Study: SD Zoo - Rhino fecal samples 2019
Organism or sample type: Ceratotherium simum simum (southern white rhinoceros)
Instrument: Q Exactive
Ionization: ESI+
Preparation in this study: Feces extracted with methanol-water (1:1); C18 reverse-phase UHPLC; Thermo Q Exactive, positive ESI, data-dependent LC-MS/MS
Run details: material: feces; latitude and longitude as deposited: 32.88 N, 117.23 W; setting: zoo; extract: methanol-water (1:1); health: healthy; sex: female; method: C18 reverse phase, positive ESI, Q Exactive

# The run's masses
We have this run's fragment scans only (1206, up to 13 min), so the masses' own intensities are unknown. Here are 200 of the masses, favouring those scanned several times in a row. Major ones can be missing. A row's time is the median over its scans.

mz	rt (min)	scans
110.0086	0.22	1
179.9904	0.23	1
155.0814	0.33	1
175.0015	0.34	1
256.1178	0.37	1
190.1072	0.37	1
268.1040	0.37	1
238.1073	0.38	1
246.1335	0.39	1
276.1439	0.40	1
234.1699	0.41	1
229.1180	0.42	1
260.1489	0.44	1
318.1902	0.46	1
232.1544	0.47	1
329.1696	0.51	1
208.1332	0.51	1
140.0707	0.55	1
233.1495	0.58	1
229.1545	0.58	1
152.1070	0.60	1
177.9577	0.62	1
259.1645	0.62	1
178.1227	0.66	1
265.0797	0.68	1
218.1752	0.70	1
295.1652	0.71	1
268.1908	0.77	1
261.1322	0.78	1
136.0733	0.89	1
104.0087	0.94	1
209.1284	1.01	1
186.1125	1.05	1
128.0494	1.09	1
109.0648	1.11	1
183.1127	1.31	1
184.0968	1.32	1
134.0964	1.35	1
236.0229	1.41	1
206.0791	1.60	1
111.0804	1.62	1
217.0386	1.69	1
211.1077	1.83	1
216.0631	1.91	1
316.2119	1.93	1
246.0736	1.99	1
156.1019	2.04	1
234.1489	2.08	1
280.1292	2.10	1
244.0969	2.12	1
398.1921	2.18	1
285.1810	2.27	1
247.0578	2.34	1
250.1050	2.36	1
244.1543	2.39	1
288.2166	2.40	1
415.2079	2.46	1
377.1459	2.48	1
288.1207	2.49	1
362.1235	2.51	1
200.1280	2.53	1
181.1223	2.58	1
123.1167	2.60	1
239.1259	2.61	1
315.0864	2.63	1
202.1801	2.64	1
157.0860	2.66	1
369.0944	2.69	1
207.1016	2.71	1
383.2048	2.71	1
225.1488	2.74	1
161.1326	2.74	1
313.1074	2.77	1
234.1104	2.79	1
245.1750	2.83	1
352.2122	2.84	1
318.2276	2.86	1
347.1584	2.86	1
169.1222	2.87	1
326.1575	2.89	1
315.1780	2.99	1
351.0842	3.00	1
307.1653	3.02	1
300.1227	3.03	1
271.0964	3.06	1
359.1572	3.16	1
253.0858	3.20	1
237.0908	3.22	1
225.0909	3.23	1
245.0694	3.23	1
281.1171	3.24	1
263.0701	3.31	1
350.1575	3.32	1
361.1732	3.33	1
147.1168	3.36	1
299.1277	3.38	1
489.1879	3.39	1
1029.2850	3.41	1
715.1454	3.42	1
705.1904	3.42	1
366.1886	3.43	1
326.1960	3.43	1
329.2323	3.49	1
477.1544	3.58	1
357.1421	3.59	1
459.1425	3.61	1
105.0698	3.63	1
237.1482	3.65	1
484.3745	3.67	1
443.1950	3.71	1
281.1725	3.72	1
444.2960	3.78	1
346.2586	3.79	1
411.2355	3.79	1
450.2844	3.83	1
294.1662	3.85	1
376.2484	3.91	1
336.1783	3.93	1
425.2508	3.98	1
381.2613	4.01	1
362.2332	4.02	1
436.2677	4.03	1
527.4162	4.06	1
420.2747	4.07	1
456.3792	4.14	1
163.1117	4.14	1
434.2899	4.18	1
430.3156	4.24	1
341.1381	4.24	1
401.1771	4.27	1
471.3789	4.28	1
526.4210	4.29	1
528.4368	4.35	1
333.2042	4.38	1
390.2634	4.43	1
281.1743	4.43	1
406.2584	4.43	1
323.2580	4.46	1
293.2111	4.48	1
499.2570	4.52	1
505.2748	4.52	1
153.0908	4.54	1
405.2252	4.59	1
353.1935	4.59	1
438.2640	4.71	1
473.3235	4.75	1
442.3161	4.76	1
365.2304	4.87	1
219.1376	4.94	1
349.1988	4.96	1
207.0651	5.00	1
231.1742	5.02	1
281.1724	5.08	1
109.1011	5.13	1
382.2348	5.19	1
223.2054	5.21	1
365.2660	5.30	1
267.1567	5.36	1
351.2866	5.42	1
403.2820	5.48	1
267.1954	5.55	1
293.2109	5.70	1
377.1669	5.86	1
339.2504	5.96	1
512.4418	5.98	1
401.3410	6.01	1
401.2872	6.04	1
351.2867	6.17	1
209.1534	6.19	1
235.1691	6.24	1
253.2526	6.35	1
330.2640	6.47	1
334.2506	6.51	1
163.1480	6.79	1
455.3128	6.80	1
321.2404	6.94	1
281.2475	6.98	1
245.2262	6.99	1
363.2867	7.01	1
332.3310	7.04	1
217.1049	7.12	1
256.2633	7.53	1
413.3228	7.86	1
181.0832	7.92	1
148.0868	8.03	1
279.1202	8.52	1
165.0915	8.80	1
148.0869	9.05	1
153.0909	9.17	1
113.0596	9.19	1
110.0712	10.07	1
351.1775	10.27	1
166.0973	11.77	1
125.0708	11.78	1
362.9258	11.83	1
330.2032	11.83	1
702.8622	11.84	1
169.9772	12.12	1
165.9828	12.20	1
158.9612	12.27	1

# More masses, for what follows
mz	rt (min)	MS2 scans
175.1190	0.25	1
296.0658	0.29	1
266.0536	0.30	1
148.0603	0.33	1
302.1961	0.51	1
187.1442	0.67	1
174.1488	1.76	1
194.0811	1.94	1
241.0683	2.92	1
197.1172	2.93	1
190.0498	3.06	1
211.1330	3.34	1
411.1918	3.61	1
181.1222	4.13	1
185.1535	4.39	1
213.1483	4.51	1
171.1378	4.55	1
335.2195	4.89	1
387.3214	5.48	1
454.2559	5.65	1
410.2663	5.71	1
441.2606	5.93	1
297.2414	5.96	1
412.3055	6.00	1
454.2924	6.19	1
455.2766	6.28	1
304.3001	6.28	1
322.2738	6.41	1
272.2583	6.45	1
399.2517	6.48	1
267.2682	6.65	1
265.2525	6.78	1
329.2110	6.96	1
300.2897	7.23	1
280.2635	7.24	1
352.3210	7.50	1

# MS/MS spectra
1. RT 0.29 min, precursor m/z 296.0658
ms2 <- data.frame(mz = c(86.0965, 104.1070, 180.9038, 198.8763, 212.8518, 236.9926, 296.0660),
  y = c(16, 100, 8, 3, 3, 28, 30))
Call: [M+K]+ of C8H20NO6P: Glycero-3-phosphocholine, C[N+](C)(C)CCOP(=O)([O-])OCC(O)CO. (p = 0.91). Class: Glycerophospholipids.
Candidates for C8H20NO6P [M+K]+, with the chance of each: Glycero-3-phosphocholine, C[N+](C)(C)CCOP(=O)([O-])OCC(O)CO (0.91); other (0.09)
Peak formulas, by exact mass: m/z 296.0660 C8H20KNO6P+ precursor; m/z 236.9926 C5H11KO6P+; m/z 104.1070 C5H14NO+ choline; m/z 86.0965 C5H12N+

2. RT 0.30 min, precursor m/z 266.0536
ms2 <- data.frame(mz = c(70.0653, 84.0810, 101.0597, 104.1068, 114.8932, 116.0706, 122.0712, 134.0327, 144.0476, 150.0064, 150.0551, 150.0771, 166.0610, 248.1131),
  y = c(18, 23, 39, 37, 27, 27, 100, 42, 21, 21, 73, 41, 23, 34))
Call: [M+K]+ of C9H13N3O4; best candidate, uncertain: Deoxycytidine, N=c1ccn(C2CC(O)C(CO)O2)c(O)n1. (p = 0.57).
Candidates for C9H13N3O4 [M+K]+, with the chance of each: Deoxycytidine, N=c1ccn(C2CC(O)C(CO)O2)c(O)n1 (0.57); other (0.43)
Peak formulas, by exact mass: m/z 166.0610 C7H8N3O2+; m/z 150.0771 C5H12NO4+; m/z 150.0551 C8H8NO2+; m/z 150.0064 C4H5KN3O+; m/z 122.0712 C6H8N3+; m/z 116.0706 C5H10NO2+; m/z 101.0597 C5H9O2+; m/z 84.0810 C5H10N+; m/z 70.0653 C4H8N+

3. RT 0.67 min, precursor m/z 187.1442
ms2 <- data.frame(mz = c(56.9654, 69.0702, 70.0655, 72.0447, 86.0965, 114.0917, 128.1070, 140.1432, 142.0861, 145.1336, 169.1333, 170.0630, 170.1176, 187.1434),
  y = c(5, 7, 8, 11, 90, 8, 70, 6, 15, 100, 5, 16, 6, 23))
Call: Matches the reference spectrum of N-(5-acetamidopentyl)acetamide. Formula C9H18N2O2, ion [M+H]+, structure CC(=O)NCCCCCNC(C)=O. Class: Carboxylic acids and derivatives.
Peak formulas, by exact mass: m/z 187.1434 C9H19N2O2+ precursor; m/z 169.1333 C9H17N2O+; m/z 145.1336 C7H17N2O+; m/z 128.1070 C7H14NO+; m/z 114.0917 C6H12NO+; m/z 86.0965 C5H12N+; m/z 72.0447 C3H6NO+; m/z 69.0702 C5H9+

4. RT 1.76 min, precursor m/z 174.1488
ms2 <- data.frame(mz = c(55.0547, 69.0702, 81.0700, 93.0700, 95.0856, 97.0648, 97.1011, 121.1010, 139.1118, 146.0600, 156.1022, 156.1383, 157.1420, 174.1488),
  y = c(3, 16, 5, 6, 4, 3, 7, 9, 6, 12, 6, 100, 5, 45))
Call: [M+H]+ of C9H19NO2; best candidate, uncertain: 9-aminononanoic acid, NCCCCCCCCC(=O)O. (p = 0.68).
Candidates for C9H19NO2 [M+H]+, with the chance of each: 9-aminononanoic acid, NCCCCCCCCC(=O)O (0.68); other (0.32)
Peak formulas, by exact mass: m/z 174.1488 C9H20NO2+ precursor; m/z 156.1383 C9H18NO+; m/z 139.1118 C9H15O+; m/z 121.1010 C9H13+; m/z 97.1011 C7H13+; m/z 95.0856 C7H11+; m/z 93.0700 C7H9+; m/z 81.0700 C6H9+; m/z 69.0702 C5H9+

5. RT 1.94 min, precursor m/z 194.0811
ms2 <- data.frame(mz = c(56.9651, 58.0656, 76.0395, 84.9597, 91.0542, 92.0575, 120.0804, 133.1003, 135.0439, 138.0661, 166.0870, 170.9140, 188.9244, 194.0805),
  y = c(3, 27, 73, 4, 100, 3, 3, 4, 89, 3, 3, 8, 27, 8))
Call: Likely Phenylacetylglycine, O=C(O)CNC(=O)Cc1ccccc1 (C10H11NO3, [M+H]+). (p = 0.90). Class: Carboxylic acids and derivatives.
Candidates for C10H11NO3 [M+H]+, with the chance of each: Phenylacetylglycine, O=C(O)CNC(=O)Cc1ccccc1 (0.90); other (0.10)
Peak formulas, by exact mass: m/z 194.0805 C10H12NO3+ precursor; m/z 135.0439 C8H7O2+; m/z 91.0542 C7H7+ benzyl/tropylium; m/z 76.0395 C2H6NO2+; m/z 58.0656 C3H8N+

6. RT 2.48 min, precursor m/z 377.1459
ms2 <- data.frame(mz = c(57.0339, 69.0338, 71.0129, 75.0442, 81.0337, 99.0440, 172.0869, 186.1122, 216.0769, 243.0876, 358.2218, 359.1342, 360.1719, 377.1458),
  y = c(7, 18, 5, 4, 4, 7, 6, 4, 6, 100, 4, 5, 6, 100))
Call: Level 2: Riboflavin | C17H20N4O6 | [M+H]+ | Cc1cc2nc3c(=O)[nH]c(=O)nc-3n(CC(O)C(O)C(O)CO)c2cc1C. Class: Organoheterocyclic compounds > Pteridines and derivatives.
Peak formulas, by exact mass: m/z 377.1458 C17H21N4O6+ precursor; m/z 359.1342 C17H19N4O5+; m/z 243.0876 C12H11N4O2+; m/z 216.0769 C11H10N3O2+; m/z 172.0869 C10H10N3+; m/z 99.0440 C5H7O2+; m/z 81.0337 C5H5O+; m/z 75.0442 C3H7O2+; m/z 71.0129 C3H3O2+; m/z 69.0338 C4H5O+; m/z 57.0339 C3H5O+

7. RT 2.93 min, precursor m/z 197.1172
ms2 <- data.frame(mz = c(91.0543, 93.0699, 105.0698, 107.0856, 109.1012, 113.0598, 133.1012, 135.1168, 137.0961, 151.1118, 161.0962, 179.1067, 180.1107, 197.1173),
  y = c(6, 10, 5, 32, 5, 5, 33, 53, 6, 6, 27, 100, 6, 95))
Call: Neutral formula C11H16O3 ([M+H]+); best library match Loliolide, SMILES CC1(C)CC(O)CC2(C)OC(=O)C=C12. Belongs to Organoheterocyclic compounds / Benzofurans.
Peak formulas, by exact mass: m/z 197.1173 C11H17O3+ precursor; m/z 179.1067 C11H15O2+; m/z 161.0962 C11H13O+; m/z 151.1118 C10H15O+; m/z 137.0961 C9H13O+; m/z 135.1168 C10H15+; m/z 133.1012 C10H13+; m/z 113.0598 C6H9O2+; m/z 109.1012 C8H13+; m/z 107.0856 C8H11+; m/z 105.0698 C8H9+; m/z 93.0699 C7H9+; m/z 91.0543 C7H7+

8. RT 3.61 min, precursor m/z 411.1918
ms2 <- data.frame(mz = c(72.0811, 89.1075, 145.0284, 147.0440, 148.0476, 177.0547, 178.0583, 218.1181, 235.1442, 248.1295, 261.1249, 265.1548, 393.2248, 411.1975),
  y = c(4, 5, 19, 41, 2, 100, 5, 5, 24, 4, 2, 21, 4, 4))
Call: Likely COc1cc(C=CC(=O)NCCCCNC(=O)C=Cc2ccc(O)cc2)ccc1O (C23H26N2O5, [M+H]+). (p = 0.71). Class: Cinnamic acids and derivatives.
Candidates for C23H26N2O5 [M+H]+, with the chance of each: COc1cc(C=CC(=O)NCCCCNC(=O)C=Cc2ccc(O)cc2)ccc1O (0.71); Coumaroyl feruloylputrescine, COc1cc(C=CC(=O)N(CCCCN)C(=O)C=Cc2ccc(O)cc2)ccc1O (0.04); other (0.25)
Peak formulas, by exact mass: m/z 265.1548 C14H21N2O3+; m/z 235.1442 C13H19N2O2+; m/z 218.1181 C13H16NO2+; m/z 177.0547 C10H9O3+ feruloyl acylium; m/z 147.0440 C9H7O2+ coumaroyl acylium; m/z 145.0284 C9H5O2+; m/z 89.1075 C4H13N2+

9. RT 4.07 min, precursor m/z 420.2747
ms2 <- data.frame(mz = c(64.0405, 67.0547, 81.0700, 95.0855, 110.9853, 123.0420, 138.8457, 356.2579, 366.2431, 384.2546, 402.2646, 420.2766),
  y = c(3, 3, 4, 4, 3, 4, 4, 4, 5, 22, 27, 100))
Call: [M+H]+ of C24H37NO5; best candidate, uncertain: Aspochalasin E, CC1=CC2C=C(C)C(C)C3C(CC(C)C)NC(=O)C23C(=O)CC(O)C(O)C(O)CC1. (p = 0.51).
Candidates for C24H37NO5 [M+H]+, with the chance of each: Aspochalasin E, CC1=CC2C=C(C)C(C)C3C(CC(C)C)NC(=O)C23C(=O)CC(O)C(O)C(O)CC1 (0.51); Flavipesine B, CC(C)CC1NC(=O)C23C(C=C(CO)C(C)C12)C1C(C)(O)CCCC12CCC3(O)O2 (0.18); CC1=CC2C(O)C(C)=C(C)C3C(CC(C)C)NC(=O)C23C(=O)CC(O)C(O)CCC1 (0.07); CC1=CC2C3C(C(O)CCCC3(C)O)C(O)C(=O)C23C(=O)NC(CC(C)C)C3C1C (0.05); other (0.19)
Peak formulas, by exact mass: m/z 420.2766 C24H38NO5+ precursor; m/z 402.2646 C24H36NO4+; m/z 384.2546 C24H34NO3+; m/z 366.2431 C24H32NO2+; m/z 356.2579 C23H34NO2+; m/z 95.0855 C7H11+; m/z 81.0700 C6H9+; m/z 67.0547 C5H7+

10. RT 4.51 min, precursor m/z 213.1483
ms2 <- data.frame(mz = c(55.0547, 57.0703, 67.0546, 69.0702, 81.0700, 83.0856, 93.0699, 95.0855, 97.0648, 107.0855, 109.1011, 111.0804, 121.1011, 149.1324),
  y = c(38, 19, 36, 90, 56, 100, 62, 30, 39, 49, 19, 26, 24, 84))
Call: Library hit: Dodecanedioic acid; C12H22O4; [M+H-H2O]+; O=C(O)CCCCCCCCCCC(=O)O. The spectrum does not place double bonds or branches. Class: Lipids and lipid-like molecules / Fatty Acyls.
Peak formulas, by exact mass: m/z 149.1324 C11H17+; m/z 121.1011 C9H13+; m/z 111.0804 C7H11O+; m/z 109.1011 C8H13+; m/z 107.0855 C8H11+; m/z 97.0648 C6H9O+; m/z 95.0855 C7H11+; m/z 93.0699 C7H9+; m/z 83.0856 C6H11+; m/z 81.0700 C6H9+; m/z 69.0702 C5H9+; m/z 67.0546 C5H7+; m/z 57.0703 C4H9+; m/z 55.0547 C4H7+

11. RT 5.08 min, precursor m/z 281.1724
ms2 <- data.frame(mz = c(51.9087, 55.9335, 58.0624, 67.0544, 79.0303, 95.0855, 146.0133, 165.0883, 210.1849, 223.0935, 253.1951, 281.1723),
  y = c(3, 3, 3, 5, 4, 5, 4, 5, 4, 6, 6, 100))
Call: Tentatively Tetradecanedioic acid, O=C(O)CCCCCCCCCCCCC(=O)O or a related isomer (C14H26O4, [M+Na]+).

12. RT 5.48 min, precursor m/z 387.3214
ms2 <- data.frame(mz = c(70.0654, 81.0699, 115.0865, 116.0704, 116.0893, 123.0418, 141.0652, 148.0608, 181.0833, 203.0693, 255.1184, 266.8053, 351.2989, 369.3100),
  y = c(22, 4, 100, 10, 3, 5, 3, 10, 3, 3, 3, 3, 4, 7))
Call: Tentatively 3-hydroxyhexadecanoyl ornithine, CCCCCCCCCCCCCC(O)CC(=O)NC(CCCN)C(=O)O or a related isomer (C21H42N2O4, [M+H]+). (p = 0.55). Class: Carboxylic acids and derivatives.
Peak formulas, by exact mass: m/z 148.0608 C5H10NO4+; m/z 116.0704 C5H10NO2+; m/z 115.0865 C5H11N2O+; m/z 70.0654 C4H8N+

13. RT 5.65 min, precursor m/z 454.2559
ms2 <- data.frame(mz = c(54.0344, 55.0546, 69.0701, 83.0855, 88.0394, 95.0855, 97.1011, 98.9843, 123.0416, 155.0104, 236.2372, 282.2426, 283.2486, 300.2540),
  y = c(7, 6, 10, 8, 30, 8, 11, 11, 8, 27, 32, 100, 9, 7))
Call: A weak lead: LPS O-14:1, C20H40NO8P, [M+H]+. (p = 0.80).
Peak formulas, by exact mass: m/z 300.2540 C17H34NO3+; m/z 282.2426 C17H32NO2+; m/z 236.2372 C16H30N+; m/z 155.0104 C3H8O5P+; m/z 98.9843 H4O4P+; m/z 97.1011 C7H13+; m/z 95.0855 C7H11+; m/z 88.0394 C3H6NO2+; m/z 83.0855 C6H11+; m/z 69.0701 C5H9+; m/z 55.0546 C4H7+; m/z 54.0344 C3H4N+

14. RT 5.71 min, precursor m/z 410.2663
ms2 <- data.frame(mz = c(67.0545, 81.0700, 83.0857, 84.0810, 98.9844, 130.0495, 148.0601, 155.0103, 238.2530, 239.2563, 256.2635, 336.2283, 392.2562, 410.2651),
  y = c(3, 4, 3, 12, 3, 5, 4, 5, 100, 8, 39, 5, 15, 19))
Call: [M+H]+ of LPE O-14:1, C19H40NO6P. (p = 0.93).
Peak formulas, by exact mass: m/z 410.2651 C19H41NO6P+ precursor; m/z 392.2562 C19H39NO5P+; m/z 256.2635 C16H34NO+; m/z 238.2530 C16H32N+; m/z 155.0103 C3H8O5P+; m/z 130.0495 C5H8NO3+; m/z 84.0810 C5H10N+

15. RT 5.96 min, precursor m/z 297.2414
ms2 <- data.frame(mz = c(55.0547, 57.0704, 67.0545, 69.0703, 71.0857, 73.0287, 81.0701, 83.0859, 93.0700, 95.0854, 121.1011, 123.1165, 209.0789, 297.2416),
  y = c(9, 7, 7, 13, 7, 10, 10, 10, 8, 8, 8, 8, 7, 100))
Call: A weak lead: MG 15:1, C18H34O4, [M+H-H2O]+. (p = 0.53).
Peak formulas, by exact mass: m/z 297.2416 C18H33O3+ precursor; m/z 123.1165 C9H15+; m/z 121.1011 C9H13+; m/z 95.0854 C7H11+; m/z 93.0700 C7H9+; m/z 83.0859 C6H11+; m/z 81.0701 C6H9+; m/z 73.0287 C3H5O2+; m/z 71.0857 C5H11+; m/z 69.0703 C5H9+; m/z 67.0545 C5H7+; m/z 57.0704 C4H9+; m/z 55.0547 C4H7+

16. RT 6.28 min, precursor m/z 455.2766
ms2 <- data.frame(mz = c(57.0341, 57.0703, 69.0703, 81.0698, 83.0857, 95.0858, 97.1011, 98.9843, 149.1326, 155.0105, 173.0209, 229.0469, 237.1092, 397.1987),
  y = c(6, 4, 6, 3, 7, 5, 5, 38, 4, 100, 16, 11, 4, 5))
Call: A weak lead: LPG O-15:1, C21H43O8P, [M+H]+. (p = 0.50).
Peak formulas, by exact mass: m/z 397.1987 C17H34O8P+; m/z 229.0469 C6H14O7P+; m/z 173.0209 C3H10O6P+; m/z 155.0105 C3H8O5P+; m/z 98.9843 H4O4P+; m/z 97.1011 C7H13+; m/z 95.0858 C7H11+; m/z 83.0857 C6H11+; m/z 69.0703 C5H9+; m/z 57.0703 C4H9+; m/z 57.0341 C3H5O+

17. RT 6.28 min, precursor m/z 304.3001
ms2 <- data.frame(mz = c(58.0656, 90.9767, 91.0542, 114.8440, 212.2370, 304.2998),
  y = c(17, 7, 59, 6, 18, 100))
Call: [M]+ of C21H38N: Benzododecinium, CCCCCCCCCCCC[N+](C)(C)Cc1ccccc1, or an isomer much like it. (p = 0.96). Class: Benzene and substituted derivatives.
Peak formulas, by exact mass: m/z 304.2998 C21H38N+ precursor; m/z 212.2370 C14H30N+; m/z 91.0542 C7H7+; m/z 58.0656 C3H8N+

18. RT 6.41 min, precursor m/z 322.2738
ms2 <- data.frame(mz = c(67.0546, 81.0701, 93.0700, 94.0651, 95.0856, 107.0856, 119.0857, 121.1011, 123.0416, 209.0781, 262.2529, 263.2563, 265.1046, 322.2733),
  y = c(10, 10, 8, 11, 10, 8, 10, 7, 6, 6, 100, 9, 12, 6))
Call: A weak lead: Cer 20:2;O2, C20H37NO3, [M+H-H2O]+. (p = 0.53).
Peak formulas, by exact mass: m/z 322.2733 C20H36NO2+ precursor; m/z 262.2529 C18H32N+; m/z 121.1011 C9H13+; m/z 119.0857 C9H11+; m/z 107.0856 C8H11+; m/z 95.0856 C7H11+; m/z 94.0651 C6H8N+; m/z 93.0700 C7H9+; m/z 81.0701 C6H9+; m/z 67.0546 C5H7+

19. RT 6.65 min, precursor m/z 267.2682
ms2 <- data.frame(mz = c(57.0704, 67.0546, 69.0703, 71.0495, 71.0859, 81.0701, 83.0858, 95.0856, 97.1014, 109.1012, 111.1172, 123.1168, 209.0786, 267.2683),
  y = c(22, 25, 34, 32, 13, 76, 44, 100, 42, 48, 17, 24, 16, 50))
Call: A weak lead: FOH 18:2, C18H34O, [M+H]+. (p = 0.53).
Peak formulas, by exact mass: m/z 267.2683 C18H35O+ precursor; m/z 123.1168 C9H15+; m/z 111.1172 C8H15+; m/z 109.1012 C8H13+; m/z 97.1014 C7H13+; m/z 95.0856 C7H11+; m/z 83.0858 C6H11+; m/z 81.0701 C6H9+; m/z 71.0859 C5H11+; m/z 71.0495 C4H7O+; m/z 69.0703 C5H9+; m/z 67.0546 C5H7+; m/z 57.0704 C4H9+

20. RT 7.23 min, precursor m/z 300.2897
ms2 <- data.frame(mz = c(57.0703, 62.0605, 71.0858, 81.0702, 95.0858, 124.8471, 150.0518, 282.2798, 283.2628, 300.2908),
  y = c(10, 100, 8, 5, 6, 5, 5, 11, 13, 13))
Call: [M+H]+, C18H37NO2, CCCCCCCCCCCCCCCC(=O)NCCO, Palmitoylethanolamide [level 2] Chain isomers are possible. Compound class: Carboximidic acids and derivatives.
Peak formulas, by exact mass: m/z 300.2908 C18H38NO2+ precursor; m/z 283.2628 C18H35O2+; m/z 282.2798 C18H36NO+; m/z 95.0858 C7H11+; m/z 81.0702 C6H9+; m/z 71.0858 C5H11+; m/z 62.0605 C2H8NO+; m/z 57.0703 C4H9+

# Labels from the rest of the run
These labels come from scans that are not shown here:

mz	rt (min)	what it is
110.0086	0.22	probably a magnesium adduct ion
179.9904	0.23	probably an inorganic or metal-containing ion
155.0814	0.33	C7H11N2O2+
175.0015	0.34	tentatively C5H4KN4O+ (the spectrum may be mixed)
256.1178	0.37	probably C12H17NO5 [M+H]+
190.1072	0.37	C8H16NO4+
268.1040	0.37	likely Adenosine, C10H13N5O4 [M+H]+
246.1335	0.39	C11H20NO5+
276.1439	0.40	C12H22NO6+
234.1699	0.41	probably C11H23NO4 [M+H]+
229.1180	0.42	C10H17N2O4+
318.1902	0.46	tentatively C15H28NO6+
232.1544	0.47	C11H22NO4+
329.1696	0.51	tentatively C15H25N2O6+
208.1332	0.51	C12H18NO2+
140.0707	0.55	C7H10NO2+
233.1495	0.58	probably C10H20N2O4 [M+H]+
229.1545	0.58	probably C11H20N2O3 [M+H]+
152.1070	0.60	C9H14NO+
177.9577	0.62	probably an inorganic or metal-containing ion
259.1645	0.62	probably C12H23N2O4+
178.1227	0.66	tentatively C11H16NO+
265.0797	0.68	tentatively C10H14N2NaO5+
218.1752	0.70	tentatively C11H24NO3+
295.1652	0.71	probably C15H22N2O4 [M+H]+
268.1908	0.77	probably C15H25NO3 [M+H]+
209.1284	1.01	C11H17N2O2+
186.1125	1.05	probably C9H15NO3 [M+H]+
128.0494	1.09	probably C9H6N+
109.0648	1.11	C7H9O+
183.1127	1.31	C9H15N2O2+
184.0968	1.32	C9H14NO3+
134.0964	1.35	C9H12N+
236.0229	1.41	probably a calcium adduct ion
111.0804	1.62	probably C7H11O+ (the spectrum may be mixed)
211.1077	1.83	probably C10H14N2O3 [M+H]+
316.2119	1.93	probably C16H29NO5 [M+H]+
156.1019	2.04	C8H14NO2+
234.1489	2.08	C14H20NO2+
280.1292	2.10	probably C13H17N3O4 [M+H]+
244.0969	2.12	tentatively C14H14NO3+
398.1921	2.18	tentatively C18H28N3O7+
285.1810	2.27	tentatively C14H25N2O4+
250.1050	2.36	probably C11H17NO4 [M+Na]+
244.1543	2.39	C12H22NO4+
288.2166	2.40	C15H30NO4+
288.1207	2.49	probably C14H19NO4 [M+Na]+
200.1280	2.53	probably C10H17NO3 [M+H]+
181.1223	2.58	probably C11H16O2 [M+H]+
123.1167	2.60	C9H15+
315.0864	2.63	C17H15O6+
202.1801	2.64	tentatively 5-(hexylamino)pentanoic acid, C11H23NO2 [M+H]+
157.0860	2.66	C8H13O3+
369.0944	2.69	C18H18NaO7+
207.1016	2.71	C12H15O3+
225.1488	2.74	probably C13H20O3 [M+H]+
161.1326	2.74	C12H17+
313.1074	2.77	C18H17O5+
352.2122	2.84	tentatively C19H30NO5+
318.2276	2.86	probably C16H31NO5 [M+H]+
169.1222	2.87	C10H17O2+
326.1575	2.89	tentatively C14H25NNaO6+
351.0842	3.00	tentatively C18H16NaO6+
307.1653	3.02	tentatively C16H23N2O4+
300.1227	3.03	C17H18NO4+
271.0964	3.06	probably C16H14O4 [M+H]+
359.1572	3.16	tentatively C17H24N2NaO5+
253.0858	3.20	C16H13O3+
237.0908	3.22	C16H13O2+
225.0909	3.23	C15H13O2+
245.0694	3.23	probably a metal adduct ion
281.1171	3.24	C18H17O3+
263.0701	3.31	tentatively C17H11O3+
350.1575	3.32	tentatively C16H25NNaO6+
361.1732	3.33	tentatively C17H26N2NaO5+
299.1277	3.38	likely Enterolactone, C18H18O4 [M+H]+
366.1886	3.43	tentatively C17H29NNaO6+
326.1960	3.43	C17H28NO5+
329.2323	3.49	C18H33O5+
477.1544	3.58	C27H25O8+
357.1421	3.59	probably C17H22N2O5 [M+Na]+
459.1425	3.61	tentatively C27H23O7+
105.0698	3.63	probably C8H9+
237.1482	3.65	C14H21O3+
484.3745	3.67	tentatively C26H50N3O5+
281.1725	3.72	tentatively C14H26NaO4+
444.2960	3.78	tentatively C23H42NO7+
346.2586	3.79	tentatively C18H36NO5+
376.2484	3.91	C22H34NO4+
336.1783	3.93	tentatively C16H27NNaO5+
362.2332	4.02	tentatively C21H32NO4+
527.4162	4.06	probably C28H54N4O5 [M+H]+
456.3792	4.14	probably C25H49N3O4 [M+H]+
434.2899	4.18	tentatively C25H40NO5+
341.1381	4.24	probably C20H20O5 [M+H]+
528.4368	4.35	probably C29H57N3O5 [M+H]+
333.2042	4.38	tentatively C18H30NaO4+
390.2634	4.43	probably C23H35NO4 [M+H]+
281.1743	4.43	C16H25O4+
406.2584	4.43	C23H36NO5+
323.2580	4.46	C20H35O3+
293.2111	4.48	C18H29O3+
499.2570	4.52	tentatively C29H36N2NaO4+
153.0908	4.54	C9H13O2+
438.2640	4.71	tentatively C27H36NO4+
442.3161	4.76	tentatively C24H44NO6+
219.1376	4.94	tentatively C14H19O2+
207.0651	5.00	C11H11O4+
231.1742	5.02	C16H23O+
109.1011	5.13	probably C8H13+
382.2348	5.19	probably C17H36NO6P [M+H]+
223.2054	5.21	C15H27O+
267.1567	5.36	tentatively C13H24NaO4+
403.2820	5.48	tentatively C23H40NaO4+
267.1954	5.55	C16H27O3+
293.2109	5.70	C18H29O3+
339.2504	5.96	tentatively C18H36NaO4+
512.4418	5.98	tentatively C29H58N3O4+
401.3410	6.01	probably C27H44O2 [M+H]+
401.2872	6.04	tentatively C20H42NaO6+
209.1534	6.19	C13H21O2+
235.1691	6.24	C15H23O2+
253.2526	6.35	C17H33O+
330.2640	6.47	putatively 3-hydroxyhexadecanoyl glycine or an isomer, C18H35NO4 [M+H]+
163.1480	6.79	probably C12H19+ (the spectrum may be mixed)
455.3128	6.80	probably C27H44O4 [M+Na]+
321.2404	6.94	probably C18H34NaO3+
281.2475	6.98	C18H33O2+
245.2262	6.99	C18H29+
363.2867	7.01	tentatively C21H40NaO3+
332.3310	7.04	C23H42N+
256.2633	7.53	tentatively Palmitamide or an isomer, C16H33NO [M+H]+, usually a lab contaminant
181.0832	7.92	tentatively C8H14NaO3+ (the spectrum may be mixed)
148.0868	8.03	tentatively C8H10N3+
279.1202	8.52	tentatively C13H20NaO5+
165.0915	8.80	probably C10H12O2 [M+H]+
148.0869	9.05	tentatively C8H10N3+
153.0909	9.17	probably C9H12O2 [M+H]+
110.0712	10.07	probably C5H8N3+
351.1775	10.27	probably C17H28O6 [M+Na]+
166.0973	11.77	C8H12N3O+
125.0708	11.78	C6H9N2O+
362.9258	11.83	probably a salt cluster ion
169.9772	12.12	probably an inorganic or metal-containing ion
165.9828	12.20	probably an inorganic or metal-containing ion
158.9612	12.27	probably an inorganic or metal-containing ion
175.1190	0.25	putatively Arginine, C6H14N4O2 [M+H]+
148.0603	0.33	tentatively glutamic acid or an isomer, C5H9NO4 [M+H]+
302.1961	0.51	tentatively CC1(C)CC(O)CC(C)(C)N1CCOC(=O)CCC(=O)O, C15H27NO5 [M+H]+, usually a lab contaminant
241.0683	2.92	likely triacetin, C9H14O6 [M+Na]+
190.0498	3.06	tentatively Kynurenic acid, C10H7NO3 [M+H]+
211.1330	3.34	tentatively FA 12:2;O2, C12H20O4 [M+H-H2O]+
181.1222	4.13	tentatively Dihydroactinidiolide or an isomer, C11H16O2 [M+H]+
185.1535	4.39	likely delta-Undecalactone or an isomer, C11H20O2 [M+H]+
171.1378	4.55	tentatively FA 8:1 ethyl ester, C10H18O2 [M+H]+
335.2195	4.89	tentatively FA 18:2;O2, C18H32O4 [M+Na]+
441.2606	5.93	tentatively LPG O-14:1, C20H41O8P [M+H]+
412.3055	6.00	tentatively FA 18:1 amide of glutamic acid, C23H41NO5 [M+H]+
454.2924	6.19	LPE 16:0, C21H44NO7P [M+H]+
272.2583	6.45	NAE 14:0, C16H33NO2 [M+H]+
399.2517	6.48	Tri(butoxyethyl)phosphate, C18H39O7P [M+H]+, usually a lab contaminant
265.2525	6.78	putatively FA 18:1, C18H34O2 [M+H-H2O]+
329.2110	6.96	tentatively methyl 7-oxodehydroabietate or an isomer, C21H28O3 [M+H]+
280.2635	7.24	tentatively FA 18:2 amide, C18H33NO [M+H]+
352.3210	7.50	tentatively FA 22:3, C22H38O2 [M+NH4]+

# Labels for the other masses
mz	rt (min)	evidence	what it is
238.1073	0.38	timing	probably [M+H-H2O]+ of the molecule that gives 256.1178 (C12H17NO5)
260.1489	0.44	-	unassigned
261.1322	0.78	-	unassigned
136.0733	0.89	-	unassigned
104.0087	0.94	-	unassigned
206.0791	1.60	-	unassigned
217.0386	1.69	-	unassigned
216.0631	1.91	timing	probably [M+Na]+ of the molecule that gives 194.0811 (likely Phenylacetylglycine)
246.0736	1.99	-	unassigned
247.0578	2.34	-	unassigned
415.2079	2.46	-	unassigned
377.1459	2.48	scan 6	putatively Riboflavin, C17H20N4O6 [M+H]+
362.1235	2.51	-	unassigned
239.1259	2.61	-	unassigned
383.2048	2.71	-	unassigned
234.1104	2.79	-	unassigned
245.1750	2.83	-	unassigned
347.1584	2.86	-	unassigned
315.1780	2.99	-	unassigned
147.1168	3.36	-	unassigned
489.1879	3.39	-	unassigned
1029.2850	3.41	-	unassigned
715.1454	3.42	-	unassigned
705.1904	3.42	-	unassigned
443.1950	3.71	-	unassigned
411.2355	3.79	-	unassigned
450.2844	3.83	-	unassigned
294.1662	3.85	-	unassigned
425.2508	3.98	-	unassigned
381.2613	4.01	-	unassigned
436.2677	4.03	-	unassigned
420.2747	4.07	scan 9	tentatively Aspochalasin E, C24H37NO5 [M+H]+
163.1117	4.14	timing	probably [M+H-H2O]+ of the molecule that gives 181.1222 (tentatively Dihydroactinidiolide or an isomer)
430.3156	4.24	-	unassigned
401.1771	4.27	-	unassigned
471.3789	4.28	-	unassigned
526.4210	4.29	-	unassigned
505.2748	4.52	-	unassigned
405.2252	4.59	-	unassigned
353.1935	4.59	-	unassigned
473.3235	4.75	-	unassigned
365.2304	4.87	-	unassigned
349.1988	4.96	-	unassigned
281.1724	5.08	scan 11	tentatively Tetradecanedioic acid or an isomer, C14H26O4 [M+Na]+
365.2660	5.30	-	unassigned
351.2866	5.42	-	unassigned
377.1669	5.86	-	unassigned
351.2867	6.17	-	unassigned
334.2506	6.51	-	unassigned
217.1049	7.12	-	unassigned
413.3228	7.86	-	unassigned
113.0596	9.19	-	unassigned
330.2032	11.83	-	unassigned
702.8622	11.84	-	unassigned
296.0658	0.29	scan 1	Glycero-3-phosphocholine, C8H20NO6P [M+K]+
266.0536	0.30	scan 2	tentatively Deoxycytidine, C9H13N3O4 [M+K]+
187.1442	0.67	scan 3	putatively N-(5-acetamidopentyl)acetamide, C9H18N2O2 [M+H]+
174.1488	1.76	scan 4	tentatively 9-aminononanoic acid, C9H19NO2 [M+H]+
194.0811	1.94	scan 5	likely Phenylacetylglycine, C10H11NO3 [M+H]+
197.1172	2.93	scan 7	putatively Loliolide, C11H16O3 [M+H]+
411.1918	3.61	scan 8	likely COc1cc(C=CC(=O)NCCCCNC(=O)C=Cc2ccc(O)cc2)ccc1O, C23H26N2O5 [M+H]+
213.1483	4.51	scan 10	putatively Dodecanedioic acid or an isomer, C12H22O4 [M+H-H2O]+
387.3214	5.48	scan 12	tentatively 3-hydroxyhexadecanoyl ornithine or an isomer, C21H42N2O4 [M+H]+
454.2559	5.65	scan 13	tentatively LPS O-14:1, C20H40NO8P [M+H]+
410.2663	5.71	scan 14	LPE O-14:1, C19H40NO6P [M+H]+
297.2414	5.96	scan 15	tentatively MG 15:1, C18H34O4 [M+H-H2O]+
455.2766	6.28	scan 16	tentatively LPG O-15:1, C21H43O8P [M+H]+
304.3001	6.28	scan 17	Benzododecinium or an isomer, C21H38N [M]+, usually a lab contaminant
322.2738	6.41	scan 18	tentatively Cer 20:2;O2, C20H37NO3 [M+H-H2O]+
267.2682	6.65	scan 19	tentatively FOH 18:2, C18H34O [M+H]+
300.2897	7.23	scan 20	putatively Palmitoylethanolamide or an isomer, C18H37NO2 [M+H]+

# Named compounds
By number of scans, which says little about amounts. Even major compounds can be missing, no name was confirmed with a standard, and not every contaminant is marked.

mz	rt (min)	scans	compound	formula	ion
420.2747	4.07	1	tentatively Aspochalasin E	C24H37NO5	[M+H]+
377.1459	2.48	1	putatively Riboflavin	C17H20N4O6	[M+H]+
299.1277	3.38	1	likely Enterolactone	C18H18O4	[M+H]+
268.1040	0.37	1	likely Adenosine	C10H13N5O4	[M+H]+
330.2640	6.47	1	putatively 3-hydroxyhexadecanoyl glycine or an isomer	C18H35NO4	[M+H]+
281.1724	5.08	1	tentatively Tetradecanedioic acid or an isomer	C14H26O4	[M+Na]+
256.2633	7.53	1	tentatively Palmitamide or an isomer, usually a lab contaminant	C16H33NO	[M+H]+
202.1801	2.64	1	tentatively 5-(hexylamino)pentanoic acid	C11H23NO2	[M+H]+
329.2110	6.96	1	tentatively methyl 7-oxodehydroabietate or an isomer	C21H28O3	[M+H]+
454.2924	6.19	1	LPE 16:0	C21H44NO7P	[M+H]+
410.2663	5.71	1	LPE O-14:1	C19H40NO6P	[M+H]+
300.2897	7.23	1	putatively Palmitoylethanolamide or an isomer	C18H37NO2	[M+H]+
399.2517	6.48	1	Tri(butoxyethyl)phosphate, usually a lab contaminant	C18H39O7P	[M+H]+
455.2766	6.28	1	tentatively LPG O-15:1	C21H43O8P	[M+H]+
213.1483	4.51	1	putatively Dodecanedioic acid or an isomer	C12H22O4	[M+H-H2O]+
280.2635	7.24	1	tentatively FA 18:2 amide	C18H33NO	[M+H]+
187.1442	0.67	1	putatively N-(5-acetamidopentyl)acetamide	C9H18N2O2	[M+H]+
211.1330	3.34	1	tentatively FA 12:2;O2	C12H20O4	[M+H-H2O]+
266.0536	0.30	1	tentatively Deoxycytidine	C9H13N3O4	[M+K]+
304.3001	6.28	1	Benzododecinium or an isomer, usually a lab contaminant	C21H38N	[M]+
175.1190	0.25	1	putatively Arginine	C6H14N4O2	[M+H]+
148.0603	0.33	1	tentatively glutamic acid or an isomer	C5H9NO4	[M+H]+
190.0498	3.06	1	tentatively Kynurenic acid	C10H7NO3	[M+H]+
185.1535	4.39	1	likely delta-Undecalactone or an isomer	C11H20O2	[M+H]+
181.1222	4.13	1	tentatively Dihydroactinidiolide or an isomer	C11H16O2	[M+H]+
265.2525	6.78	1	putatively FA 18:1	C18H34O2	[M+H-H2O]+
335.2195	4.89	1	tentatively FA 18:2;O2	C18H32O4	[M+Na]+
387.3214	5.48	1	tentatively 3-hydroxyhexadecanoyl ornithine or an isomer	C21H42N2O4	[M+H]+
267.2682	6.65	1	tentatively FOH 18:2	C18H34O	[M+H]+
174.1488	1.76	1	tentatively 9-aminononanoic acid	C9H19NO2	[M+H]+
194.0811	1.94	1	likely Phenylacetylglycine	C10H11NO3	[M+H]+
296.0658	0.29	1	Glycero-3-phosphocholine	C8H20NO6P	[M+K]+
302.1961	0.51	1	tentatively CC1(C)CC(O)CC(C)(C)N1CCOC(=O)CCC(=O)O, usually a lab contaminant	C15H27NO5	[M+H]+
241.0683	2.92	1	likely triacetin	C9H14O6	[M+Na]+
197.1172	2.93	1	putatively Loliolide	C11H16O3	[M+H]+
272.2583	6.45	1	NAE 14:0	C16H33NO2	[M+H]+
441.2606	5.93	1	tentatively LPG O-14:1	C20H41O8P	[M+H]+
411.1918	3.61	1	likely COc1cc(C=CC(=O)NCCCCNC(=O)C=Cc2ccc(O)cc2)ccc1O	C23H26N2O5	[M+H]+
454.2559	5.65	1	tentatively LPS O-14:1	C20H40NO8P	[M+H]+
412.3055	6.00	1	tentatively FA 18:1 amide of glutamic acid	C23H41NO5	[M+H]+
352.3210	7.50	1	tentatively FA 22:3	C22H38O2	[M+NH4]+
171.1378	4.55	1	tentatively FA 8:1 ethyl ester	C10H18O2	[M+H]+
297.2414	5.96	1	tentatively MG 15:1	C18H34O4	[M+H-H2O]+
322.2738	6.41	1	tentatively Cer 20:2;O2	C20H37NO3	[M+H-H2O]+